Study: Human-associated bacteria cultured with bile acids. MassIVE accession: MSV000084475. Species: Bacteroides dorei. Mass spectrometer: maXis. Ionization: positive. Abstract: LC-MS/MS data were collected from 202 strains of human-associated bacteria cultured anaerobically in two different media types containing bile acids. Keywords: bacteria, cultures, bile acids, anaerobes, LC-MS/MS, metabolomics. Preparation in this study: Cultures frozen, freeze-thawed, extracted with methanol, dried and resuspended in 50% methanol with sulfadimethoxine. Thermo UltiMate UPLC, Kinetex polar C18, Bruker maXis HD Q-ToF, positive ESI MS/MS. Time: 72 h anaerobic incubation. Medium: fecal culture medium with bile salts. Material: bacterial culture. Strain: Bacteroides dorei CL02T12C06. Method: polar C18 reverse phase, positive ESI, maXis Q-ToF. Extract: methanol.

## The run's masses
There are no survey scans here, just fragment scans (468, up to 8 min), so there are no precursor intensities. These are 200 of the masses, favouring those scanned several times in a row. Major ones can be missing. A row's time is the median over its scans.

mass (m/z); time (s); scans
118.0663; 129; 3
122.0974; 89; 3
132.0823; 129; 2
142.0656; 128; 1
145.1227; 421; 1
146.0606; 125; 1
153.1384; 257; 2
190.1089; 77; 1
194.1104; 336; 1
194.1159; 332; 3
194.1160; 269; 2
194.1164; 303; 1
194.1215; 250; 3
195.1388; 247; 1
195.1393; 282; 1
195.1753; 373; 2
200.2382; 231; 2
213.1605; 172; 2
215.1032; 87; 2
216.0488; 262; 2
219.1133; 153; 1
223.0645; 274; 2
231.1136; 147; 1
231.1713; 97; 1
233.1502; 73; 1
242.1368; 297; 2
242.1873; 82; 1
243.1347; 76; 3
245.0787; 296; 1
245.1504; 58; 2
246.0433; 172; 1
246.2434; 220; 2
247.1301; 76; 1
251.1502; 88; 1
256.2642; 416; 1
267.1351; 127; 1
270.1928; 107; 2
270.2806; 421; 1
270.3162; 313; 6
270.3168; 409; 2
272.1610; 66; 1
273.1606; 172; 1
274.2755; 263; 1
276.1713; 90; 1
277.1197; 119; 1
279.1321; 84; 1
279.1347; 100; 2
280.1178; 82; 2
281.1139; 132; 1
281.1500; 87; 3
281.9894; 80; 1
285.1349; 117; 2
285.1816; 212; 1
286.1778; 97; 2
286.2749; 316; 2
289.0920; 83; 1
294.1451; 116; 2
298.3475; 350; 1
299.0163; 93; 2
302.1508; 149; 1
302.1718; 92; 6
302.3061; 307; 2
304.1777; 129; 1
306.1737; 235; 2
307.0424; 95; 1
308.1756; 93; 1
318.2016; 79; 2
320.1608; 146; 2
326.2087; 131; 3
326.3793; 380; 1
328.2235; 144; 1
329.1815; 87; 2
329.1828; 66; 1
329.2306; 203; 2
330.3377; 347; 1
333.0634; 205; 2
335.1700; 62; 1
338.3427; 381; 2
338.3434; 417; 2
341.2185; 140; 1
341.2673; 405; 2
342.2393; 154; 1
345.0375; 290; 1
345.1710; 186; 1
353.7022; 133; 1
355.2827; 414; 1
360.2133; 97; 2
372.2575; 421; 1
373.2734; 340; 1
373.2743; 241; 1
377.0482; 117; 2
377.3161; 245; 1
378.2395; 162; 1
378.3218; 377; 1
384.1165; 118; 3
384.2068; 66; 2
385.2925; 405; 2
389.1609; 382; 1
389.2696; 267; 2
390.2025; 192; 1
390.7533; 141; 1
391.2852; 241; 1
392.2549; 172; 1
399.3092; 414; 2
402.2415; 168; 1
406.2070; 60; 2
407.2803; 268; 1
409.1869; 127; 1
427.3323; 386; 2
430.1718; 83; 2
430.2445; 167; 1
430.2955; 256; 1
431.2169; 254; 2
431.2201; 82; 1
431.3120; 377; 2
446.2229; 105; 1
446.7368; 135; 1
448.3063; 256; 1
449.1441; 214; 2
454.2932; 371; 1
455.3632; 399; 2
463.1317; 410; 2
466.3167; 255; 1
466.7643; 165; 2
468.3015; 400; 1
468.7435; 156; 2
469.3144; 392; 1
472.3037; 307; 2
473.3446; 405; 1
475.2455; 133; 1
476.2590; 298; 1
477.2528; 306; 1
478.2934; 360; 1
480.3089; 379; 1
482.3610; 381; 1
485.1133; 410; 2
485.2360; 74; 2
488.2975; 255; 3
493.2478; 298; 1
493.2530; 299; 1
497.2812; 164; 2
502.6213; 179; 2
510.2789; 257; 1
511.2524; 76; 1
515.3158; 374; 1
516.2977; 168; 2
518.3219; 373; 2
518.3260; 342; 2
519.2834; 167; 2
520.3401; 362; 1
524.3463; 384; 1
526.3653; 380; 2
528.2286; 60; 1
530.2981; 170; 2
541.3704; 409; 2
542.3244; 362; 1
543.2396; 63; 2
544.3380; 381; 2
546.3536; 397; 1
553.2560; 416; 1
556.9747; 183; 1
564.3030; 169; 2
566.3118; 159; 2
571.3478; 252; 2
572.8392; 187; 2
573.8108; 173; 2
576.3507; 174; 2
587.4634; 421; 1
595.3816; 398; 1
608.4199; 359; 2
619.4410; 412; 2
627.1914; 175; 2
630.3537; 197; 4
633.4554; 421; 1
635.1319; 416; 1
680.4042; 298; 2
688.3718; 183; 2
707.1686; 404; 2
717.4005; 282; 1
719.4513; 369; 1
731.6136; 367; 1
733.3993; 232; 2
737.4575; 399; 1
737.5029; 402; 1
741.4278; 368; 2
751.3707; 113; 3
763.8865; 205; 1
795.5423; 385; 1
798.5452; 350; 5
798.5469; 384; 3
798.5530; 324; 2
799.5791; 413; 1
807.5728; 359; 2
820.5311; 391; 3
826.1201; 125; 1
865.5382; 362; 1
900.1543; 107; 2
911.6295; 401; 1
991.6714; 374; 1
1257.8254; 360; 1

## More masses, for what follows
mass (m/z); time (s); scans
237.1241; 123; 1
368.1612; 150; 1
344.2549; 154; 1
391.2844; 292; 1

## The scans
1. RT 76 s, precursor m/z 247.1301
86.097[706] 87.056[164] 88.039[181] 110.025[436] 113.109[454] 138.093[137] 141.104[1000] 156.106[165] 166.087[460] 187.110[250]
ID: [M+H]+ of C10H18N2O5; a weak lead is aspartylleucine, CC(C)CC(NC(=O)C(N)CC(=O)O)C(=O)O or something close to it. Estimated probability 0.57. Likely class: Carboxylic acids and derivatives.
Annotated peaks:
  86.097: C5H12N+
  87.056: C3H7N2O+
  88.039: C3H6NO2+
  110.025: C5H4NO2+
  113.109: C6H13N2+
  138.093: C8H12NO+
  141.104: C7H13N2O+
  166.087: C9H12NO2+

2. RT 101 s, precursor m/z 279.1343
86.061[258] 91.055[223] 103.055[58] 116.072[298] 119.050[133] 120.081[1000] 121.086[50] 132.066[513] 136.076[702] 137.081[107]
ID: [M+H]+ of C14H18N2O4; a weak lead is tyrosyl-proline, NC(Cc1ccc(O)cc1)C(=O)N1CCCC1C(=O)O or something close to it. Estimated probability 0.65. Likely class: Carboxylic acids and derivatives.
Annotated peaks:
  86.061: C4H8NO+
  91.055: C7H7+
  103.055: C8H7+
  119.050: C8H7O+
  120.081: C8H10N+
  132.066: C5H10NO3+
  136.076: C8H10NO+

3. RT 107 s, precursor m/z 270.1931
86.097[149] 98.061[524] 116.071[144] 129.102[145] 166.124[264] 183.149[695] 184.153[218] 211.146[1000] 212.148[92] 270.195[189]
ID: [M+H]+ of C12H23N5O2; a weak lead is cyclo(L-Leu-Arg), CC(C)CC1NC(=O)C(CCCNC(=N)N)NC1=O or something close to it. Estimated probability 0.59. Likely class: Carboxylic acids and derivatives.
Annotated peaks:
  86.097: C5H12N+
  98.061: C5H8NO+
  116.071: C5H10NO2+
  129.102: C6H13N2O+
  166.124: C10H16NO+
  183.149: C10H19N2O+ loss of C2H5N3O
  211.146: C11H19N2O2+ loss of CH5N3
  270.195: C12H24N5O2+ precursor

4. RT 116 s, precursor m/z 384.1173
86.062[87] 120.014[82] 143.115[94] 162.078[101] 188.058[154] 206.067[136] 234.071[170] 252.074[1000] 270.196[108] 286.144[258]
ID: [M+H]+ of C14H17N5O8; a weak lead is S-N6-succinyladenosine, O=C(O)CC(Nc1ncnc2c1ncn2C1OC(CO)C(O)C1O)C(=O)O or something close to it. A better scan would help confirm this. Estimated probability 0.67.
Structure candidates for C14H17N5O8 [M+H]+, most likely first:
  S-N6-succinyladenosine, O=C(O)CC(Nc1ncnc2c1ncn2C1OC(CO)C(O)C1O)C(=O)O, p=0.42
  something else, p=0.58
Annotated peaks:
  162.078: C7H8N5+
  188.058: C8H6N5O+
  206.067: C7H12NO6+
  252.074: C9H10N5O4+

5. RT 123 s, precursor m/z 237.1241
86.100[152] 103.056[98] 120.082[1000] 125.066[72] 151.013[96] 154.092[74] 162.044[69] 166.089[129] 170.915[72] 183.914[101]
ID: [M+H]+ of C12H16N2O3; a weak lead is Ala-phe, CC(N)C(=O)NC(Cc1ccccc1)C(=O)O or something close to it. Estimated probability 0.56. Likely class: Carboxylic acids and derivatives.
Structure candidates for C12H16N2O3 [M+H]+, most likely first:
  Ala-phe, CC(N)C(=O)NC(Cc1ccccc1)C(=O)O, p=0.20
  beta-Ala-Phe, NCCC(=O)NC(Cc1ccccc1)C(=O)O, p=0.10
  something else, p=0.70
Annotated peaks:
  120.082: C8H10N+

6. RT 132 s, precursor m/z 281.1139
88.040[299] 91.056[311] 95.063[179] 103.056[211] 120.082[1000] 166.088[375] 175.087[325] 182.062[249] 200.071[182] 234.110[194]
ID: [M+H]+ of C13H16N2O5; a weak lead is Asp-Phe, NC(CC(=O)O)C(=O)NC(Cc1ccccc1)C(=O)O or something close to it. Much of the strong signal is not assigned to this ion.

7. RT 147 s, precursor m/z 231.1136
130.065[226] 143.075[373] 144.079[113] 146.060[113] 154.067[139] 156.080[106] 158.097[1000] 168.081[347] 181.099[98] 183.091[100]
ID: Likely Tetrahydroharman-3-carboxylic acid, CC1NC(C(=O)O)Cc2c1[nH]c1ccccc21 (C13H14N2O2, [M+H]+). Estimated probability 0.84. Likely class: Harmala alkaloids.
Structure candidates for C13H14N2O2 [M+H]+, most likely first:
  Tetrahydroharman-3-carboxylic acid, CC1NC(C(=O)O)Cc2c1[nH]c1ccccc21, p=0.84
  something else, p=0.16
Annotated peaks:
  130.065: C9H8N+ indolylmethyl (quinolinium)
  146.060: C9H8NO+ loss of C4H7NO
  154.067: C11H8N+ loss of C2H7NO2
  158.097: C11H12N+ loss of C2H3NO2
  168.081: C12H10N+ loss of CH5NO2
  181.099: C9H13N2O2+ loss of C4H2

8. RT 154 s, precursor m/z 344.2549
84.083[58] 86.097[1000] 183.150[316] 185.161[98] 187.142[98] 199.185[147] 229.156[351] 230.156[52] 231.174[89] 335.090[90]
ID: [M+H]+ of C17H33N3O4; a weak lead is Leu-Val-Ile, CCC(C)C(NC(=O)C(NC(=O)C(N)CC(C)C)C(C)C)C(=O)O or something close to it. Estimated probability 0.50.
Annotated peaks:
  86.097: C5H12N+
  183.150: C10H19N2O+
  229.156: C11H21N2O3+
  230.156: C15H20NO+

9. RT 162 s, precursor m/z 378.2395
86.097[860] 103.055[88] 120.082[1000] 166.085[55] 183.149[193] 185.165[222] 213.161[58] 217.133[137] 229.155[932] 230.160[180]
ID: [M+H]+ of C20H31N3O4; a weak lead is Phe-Leu-Val, CC(C)CC(NC(=O)C(N)Cc1ccccc1)C(=O)NC(C(=O)O)C(C)C or something close to it. Estimated probability 0.51.
Annotated peaks:
  86.097: C5H12N+
  103.055: C8H7+
  120.082: C8H10N+
  185.165: C10H21N2O+
  213.161: C11H21N2O2+
  229.155: C11H21N2O3+

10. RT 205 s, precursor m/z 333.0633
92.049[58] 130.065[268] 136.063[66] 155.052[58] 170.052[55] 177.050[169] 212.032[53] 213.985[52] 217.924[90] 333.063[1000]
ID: Likely Sulfadimethoxine, COc1cc(NS(=O)(=O)c2ccc(N)cc2)nc(OC)n1 or a close isomer (C12H14N4O4S, [M+Na]+). This ion alone may not settle the call. Estimated probability 0.72.
Annotated peaks:
  92.049: C6H6N+
  130.065: C9H8N+
  136.063: C7H8N2O+•
  170.052: C7H10N2OS+•
  177.050: C9H9N2S+
  212.032: C10H7NNaO3+
  333.063: C12H14N4NaO4S+ precursor

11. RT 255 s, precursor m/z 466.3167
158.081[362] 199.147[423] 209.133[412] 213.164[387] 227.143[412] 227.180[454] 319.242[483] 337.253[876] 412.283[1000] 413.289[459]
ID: Neutral formula C26H43NO6 ([M+H]+); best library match glycocholic acid, SMILES CC(CCC(=O)NCC(=O)O)C1CCC2C3C(O)CC4CC(O)CCC4(C)C3CC(O)C12C. Stereochemistry is not determined. Belongs to Lipids and lipid-like molecules / Steroids and steroid derivatives.
Annotated peaks:
  158.081: C7H12NO3+ from *C(C)CCC(=O)NCC(=O)O
  209.133: C16H17+
  213.164: C16H21+
  227.143: C16H19O+
  227.180: C17H23+
  337.253: C24H33O+
  412.283: C23H40O6+•

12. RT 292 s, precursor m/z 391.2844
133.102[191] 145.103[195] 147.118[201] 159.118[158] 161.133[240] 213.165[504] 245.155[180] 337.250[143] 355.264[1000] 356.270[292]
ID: Level 2: cholic acid | C24H40O5 | [M+H-H2O]+ | CC(CCC(=O)O)C1CCC2C3C(O)CC4CC(O)CCC4(C)C3CC(O)C12C Could also be Cygnocholic acid (CC(CCC(=O)O)C1CC(O)C2C3C(O)CC4CC(O)CCC4(C)C3CCC12C). Class: Lipids and lipid-like molecules / Steroids and steroid derivatives.
Annotated peaks:
  133.102: C10H13+
  145.103: C11H13+
  147.118: C11H15+
  159.118: C12H15+
  161.133: C12H17+
  213.165: C16H21+
  245.155: C16H21O2+
  355.264: C24H35O2+ loss of 2 H2O

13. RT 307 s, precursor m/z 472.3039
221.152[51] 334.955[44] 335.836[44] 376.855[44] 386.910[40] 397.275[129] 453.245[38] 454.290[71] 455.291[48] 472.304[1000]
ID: [M+Na]+ of C26H43NO5; a weak lead is Glycohyodeoxycholic acid, CC(CCC(=O)NCC(=O)O)C1CCC2C3CC(O)C4CC(O)CCC4(C)C3CCC12C or something close to it.

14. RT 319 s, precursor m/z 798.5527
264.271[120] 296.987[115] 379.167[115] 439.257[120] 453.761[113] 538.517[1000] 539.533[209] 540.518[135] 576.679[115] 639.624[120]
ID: Tentatively the lipid PI-Cer 34:0;O3 (C40H80NO12P, [M+H]+). A better scan would help confirm this. Estimated probability 0.68.
Annotated peaks:
  264.271: C18H34N+
  379.167: C20H28O5P+
  540.518: C37H66NO+

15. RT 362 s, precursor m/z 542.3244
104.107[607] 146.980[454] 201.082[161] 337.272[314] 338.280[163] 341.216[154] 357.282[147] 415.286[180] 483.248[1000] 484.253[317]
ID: Probably LPC 18:2, C26H50NO7P, as [M+Na]+. This ion alone may not settle the call. Estimated probability 0.79.
Annotated peaks:
  104.107: C5H14NO+
  337.272: C19H38NaO3+
  357.282: C24H37O2+
  483.248: C23H41NaO7P+ loss of C3H9N

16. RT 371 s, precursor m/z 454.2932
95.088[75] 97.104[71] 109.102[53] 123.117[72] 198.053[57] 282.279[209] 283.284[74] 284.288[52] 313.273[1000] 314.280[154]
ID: Level 3: LPE 16:0 | C21H44NO7P | [M+H]+. The spectrum gives chain length, not branching or attachment site.
Annotated peaks:
  109.102: C8H13+
  123.117: C9H15+
  198.053: C5H13NO5P+

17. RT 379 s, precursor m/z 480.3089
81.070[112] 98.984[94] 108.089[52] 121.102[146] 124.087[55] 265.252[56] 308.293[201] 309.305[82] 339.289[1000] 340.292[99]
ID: Level 3: LPE 18:1 | C23H46NO7P | [M+H]+. The chain is known only by its carbons and double bonds.
Annotated peaks:
  81.070: C6H9+
  98.984: H4O4P+
  121.102: C9H13+

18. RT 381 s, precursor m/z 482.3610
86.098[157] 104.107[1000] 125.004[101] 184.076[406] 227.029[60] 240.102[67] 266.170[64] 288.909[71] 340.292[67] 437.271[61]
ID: Tentatively the lipid LPC O-16:0 (C24H52NO6P, [M+H]+). A better scan would help confirm this. Estimated probability 0.67.
Annotated peaks:
  104.107: C5H14NO+
  240.102: C8H19NO5P+

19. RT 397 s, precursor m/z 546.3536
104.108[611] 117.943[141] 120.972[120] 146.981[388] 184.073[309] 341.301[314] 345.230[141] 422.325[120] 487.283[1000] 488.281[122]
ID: Lipid LPC 18:0 (C26H54NO7P, [M+Na]+); chains and positions are not fixed. Estimated probability 0.92.
Annotated peaks:
  104.108: C5H14NO+
  422.325: C23H45NNaO4+
  487.283: C23H45NaO7P+ loss of C3H9N

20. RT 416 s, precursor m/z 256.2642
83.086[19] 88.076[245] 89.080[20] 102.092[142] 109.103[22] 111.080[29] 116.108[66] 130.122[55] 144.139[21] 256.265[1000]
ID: Likely Palmitamide, CCCCCCCCCCCCCCCC(N)=O or a close isomer (C16H33NO, [M+H]+). Estimated probability 0.72. Likely class: Fatty Acyls.
Annotated peaks:
  83.086: C6H11+
  88.076: C4H10NO+
  102.092: C5H12NO+
  111.080: C7H11O+
  116.108: C6H14NO+
  144.139: C8H18NO+
  256.265: C16H34NO+ precursor

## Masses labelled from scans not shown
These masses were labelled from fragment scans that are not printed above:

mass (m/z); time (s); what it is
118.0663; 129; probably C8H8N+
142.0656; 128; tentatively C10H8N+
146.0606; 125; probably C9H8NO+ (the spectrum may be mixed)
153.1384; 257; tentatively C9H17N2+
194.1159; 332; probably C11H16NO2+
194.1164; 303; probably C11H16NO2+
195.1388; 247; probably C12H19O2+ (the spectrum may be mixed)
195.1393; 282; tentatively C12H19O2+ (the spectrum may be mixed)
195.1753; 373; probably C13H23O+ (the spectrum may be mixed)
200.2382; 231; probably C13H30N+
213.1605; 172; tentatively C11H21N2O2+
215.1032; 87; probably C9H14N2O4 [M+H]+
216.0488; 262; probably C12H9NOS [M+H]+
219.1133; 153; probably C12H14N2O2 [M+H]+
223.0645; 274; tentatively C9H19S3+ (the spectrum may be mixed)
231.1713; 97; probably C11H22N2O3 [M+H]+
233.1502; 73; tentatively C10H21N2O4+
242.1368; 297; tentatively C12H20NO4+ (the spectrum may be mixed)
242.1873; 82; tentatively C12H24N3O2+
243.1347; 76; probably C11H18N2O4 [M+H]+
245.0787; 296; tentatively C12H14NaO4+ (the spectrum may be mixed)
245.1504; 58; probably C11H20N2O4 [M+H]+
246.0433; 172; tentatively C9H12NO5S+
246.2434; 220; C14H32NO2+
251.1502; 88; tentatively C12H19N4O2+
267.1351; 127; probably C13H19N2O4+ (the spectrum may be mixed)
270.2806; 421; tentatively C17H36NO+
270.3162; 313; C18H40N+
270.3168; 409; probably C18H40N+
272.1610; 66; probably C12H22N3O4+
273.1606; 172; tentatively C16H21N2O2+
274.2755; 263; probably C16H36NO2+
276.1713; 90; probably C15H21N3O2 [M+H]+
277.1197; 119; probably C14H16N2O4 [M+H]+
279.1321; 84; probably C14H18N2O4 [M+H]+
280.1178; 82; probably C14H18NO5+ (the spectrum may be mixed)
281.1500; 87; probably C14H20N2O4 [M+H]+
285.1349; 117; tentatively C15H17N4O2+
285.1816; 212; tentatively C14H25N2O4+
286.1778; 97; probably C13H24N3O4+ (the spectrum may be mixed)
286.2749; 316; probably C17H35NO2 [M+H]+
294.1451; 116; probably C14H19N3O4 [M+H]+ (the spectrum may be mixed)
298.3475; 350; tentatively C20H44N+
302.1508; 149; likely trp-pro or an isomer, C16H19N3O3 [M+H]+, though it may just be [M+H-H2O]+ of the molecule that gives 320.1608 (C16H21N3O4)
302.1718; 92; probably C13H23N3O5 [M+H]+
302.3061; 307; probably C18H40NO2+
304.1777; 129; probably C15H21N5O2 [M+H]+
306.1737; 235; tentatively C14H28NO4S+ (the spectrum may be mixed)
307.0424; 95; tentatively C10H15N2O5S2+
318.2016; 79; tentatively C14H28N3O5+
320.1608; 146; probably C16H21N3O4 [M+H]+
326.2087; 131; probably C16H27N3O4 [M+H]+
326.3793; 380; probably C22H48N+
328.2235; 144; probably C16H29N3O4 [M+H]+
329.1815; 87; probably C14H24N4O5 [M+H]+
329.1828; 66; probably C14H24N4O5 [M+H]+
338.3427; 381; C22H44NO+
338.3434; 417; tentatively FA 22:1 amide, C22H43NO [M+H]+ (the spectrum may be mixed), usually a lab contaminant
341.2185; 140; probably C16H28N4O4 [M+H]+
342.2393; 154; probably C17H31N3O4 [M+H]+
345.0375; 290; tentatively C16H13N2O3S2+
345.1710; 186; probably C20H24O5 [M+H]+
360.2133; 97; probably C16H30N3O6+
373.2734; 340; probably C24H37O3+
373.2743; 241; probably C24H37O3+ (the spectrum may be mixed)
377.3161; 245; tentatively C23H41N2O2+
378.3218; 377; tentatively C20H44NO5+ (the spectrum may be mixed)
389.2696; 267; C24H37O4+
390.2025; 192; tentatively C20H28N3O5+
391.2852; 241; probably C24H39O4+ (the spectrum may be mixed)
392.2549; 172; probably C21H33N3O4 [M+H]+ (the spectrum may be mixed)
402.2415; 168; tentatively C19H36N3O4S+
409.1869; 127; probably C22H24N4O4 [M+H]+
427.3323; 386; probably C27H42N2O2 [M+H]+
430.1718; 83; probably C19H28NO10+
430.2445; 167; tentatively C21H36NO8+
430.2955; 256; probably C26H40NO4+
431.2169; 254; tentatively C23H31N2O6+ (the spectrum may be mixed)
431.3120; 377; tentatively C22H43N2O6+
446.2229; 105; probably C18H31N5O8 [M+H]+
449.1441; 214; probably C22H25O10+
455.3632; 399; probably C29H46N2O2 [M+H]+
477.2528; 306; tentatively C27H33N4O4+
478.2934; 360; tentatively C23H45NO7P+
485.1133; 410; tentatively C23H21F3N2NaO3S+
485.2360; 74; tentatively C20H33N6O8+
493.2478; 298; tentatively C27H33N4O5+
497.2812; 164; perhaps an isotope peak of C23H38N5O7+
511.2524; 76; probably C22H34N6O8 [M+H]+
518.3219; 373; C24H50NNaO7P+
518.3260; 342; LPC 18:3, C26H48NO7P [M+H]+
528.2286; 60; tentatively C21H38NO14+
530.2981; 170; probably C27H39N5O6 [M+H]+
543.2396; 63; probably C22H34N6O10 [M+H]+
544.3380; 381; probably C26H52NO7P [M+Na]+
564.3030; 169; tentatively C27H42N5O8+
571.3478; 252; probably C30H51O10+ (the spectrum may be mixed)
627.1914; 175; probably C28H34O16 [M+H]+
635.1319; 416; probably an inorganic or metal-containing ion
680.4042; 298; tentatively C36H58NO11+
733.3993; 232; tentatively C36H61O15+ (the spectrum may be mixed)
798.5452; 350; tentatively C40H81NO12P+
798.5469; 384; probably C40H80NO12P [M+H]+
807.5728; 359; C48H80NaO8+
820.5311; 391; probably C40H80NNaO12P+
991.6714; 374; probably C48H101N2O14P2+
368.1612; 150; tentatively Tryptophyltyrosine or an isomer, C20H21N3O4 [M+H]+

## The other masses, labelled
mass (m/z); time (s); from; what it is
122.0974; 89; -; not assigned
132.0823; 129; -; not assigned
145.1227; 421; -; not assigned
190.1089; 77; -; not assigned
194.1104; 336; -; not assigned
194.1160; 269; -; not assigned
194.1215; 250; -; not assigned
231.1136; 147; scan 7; likely Tetrahydroharman-3-carboxylic acid, C13H14N2O2 [M+H]+
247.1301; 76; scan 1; tentatively aspartylleucine or an isomer, C10H18N2O5 [M+H]+
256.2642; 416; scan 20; likely Palmitamide or an isomer, C16H33NO [M+H]+, usually a lab contaminant
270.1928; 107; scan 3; tentatively cyclo(L-Leu-Arg) or an isomer, C12H23N5O2 [M+H]+
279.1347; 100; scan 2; tentatively tyrosyl-proline or an isomer, C14H18N2O4 [M+H]+
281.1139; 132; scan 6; tentatively Asp-Phe or an isomer, C13H16N2O5 [M+H]+ (the spectrum may be mixed)
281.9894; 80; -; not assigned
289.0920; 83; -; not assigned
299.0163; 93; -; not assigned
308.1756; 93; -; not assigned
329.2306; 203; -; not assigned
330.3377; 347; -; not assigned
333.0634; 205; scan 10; likely Sulfadimethoxine or an isomer, C12H14N4O4S [M+Na]+, often an added standard
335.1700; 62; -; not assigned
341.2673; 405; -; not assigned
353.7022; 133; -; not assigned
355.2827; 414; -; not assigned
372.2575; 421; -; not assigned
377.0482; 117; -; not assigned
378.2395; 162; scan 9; tentatively Phe-Leu-Val or an isomer, C20H31N3O4 [M+H]+
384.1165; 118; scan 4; tentatively S-N6-succinyladenosine or an isomer, C14H17N5O8 [M+H]+
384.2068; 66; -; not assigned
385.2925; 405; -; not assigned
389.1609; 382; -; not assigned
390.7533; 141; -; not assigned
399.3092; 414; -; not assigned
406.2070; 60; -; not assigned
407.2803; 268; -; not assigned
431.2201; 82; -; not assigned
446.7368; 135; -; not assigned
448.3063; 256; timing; probably [M+H-H2O]+ of the molecule that gives 466.3167 (putatively glycocholic acid)
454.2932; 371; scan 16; LPE 16:0, C21H44NO7P [M+H]+
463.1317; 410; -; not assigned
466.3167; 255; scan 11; putatively glycocholic acid, C26H43NO6 [M+H]+
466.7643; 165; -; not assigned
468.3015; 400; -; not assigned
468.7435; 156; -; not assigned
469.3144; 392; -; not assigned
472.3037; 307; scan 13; tentatively Glycohyodeoxycholic acid or an isomer, C26H43NO5 [M+Na]+
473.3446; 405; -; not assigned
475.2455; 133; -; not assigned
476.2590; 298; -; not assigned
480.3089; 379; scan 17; LPE 18:1, C23H46NO7P [M+H]+
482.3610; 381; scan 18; tentatively LPC O-16:0, C24H52NO6P [M+H]+
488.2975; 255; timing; probably [M+Na]+ of the molecule that gives 466.3167 (putatively glycocholic acid)
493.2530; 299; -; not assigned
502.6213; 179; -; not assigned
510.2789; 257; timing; probably [M+2Na-H]+ of the molecule that gives 466.3167 (putatively glycocholic acid)
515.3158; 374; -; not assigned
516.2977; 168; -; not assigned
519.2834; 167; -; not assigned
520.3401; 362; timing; probably [M+H]+ of the molecule that gives 542.3244 (likely LPC 18:2)
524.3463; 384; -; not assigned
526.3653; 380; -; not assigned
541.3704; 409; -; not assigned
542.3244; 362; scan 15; likely LPC 18:2, C26H50NO7P [M+Na]+
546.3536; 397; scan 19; LPC 18:0, C26H54NO7P [M+Na]+
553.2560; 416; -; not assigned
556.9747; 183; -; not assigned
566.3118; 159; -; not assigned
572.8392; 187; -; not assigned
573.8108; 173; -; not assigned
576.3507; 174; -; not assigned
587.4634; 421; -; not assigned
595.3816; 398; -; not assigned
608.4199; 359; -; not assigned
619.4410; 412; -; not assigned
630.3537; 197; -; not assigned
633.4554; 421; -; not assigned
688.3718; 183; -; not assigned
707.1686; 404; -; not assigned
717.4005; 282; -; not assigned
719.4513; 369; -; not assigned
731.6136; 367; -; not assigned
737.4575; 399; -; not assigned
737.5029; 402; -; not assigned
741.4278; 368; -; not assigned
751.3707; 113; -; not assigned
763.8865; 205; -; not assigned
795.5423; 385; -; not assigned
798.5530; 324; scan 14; tentatively PI-Cer 34:0;O3, C40H80NO12P [M+H]+
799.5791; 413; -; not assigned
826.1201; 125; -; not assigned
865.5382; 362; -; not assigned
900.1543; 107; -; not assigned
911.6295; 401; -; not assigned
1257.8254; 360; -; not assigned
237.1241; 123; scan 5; tentatively Ala-phe or an isomer, C12H16N2O3 [M+H]+
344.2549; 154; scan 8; tentatively Leu-Val-Ile or an isomer, C17H33N3O4 [M+H]+
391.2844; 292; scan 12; putatively cholic acid or an isomer, C24H40O5 [M+H-H2O]+

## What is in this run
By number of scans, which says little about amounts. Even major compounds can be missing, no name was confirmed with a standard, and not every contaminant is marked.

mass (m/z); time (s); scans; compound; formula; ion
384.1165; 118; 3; tentatively S-N6-succinyladenosine or an isomer; C14H17N5O8; [M+H]+
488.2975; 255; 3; putatively glycocholic acid; C26H43NO6; probably [M+Na]+
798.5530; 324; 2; tentatively PI-Cer 34:0;O3; C40H80NO12P; [M+H]+
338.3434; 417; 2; tentatively FA 22:1 amide (the spectrum may be mixed), usually a lab contaminant; C22H43NO; [M+H]+
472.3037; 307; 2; tentatively Glycohyodeoxycholic acid or an isomer; C26H43NO5; [M+Na]+
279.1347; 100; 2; tentatively tyrosyl-proline or an isomer; C14H18N2O4; [M+H]+
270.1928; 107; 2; tentatively cyclo(L-Leu-Arg) or an isomer; C12H23N5O2; [M+H]+
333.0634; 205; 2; likely Sulfadimethoxine or an isomer, often an added standard; C12H14N4O4S; [M+Na]+
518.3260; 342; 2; LPC 18:3; C26H48NO7P; [M+H]+
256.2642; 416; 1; likely Palmitamide or an isomer, usually a lab contaminant; C16H33NO; [M+H]+
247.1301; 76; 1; tentatively aspartylleucine or an isomer; C10H18N2O5; [M+H]+
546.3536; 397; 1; LPC 18:0; C26H54NO7P; [M+Na]+
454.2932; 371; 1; LPE 16:0; C21H44NO7P; [M+H]+
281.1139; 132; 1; tentatively Asp-Phe or an isomer (the spectrum may be mixed); C13H16N2O5; [M+H]+
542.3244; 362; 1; likely LPC 18:2; C26H50NO7P; [M+Na]+
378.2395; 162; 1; tentatively Phe-Leu-Val or an isomer; C20H31N3O4; [M+H]+
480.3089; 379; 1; LPE 18:1; C23H46NO7P; [M+H]+
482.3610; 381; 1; tentatively LPC O-16:0; C24H52NO6P; [M+H]+
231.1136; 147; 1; likely Tetrahydroharman-3-carboxylic acid; C13H14N2O2; [M+H]+
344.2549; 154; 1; tentatively Leu-Val-Ile or an isomer; C17H33N3O4; [M+H]+
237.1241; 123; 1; tentatively Ala-phe or an isomer; C12H16N2O3; [M+H]+
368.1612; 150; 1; tentatively Tryptophyltyrosine or an isomer; C20H21N3O4; [M+H]+
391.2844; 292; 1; putatively cholic acid or an isomer; C24H40O5; [M+H-H2O]+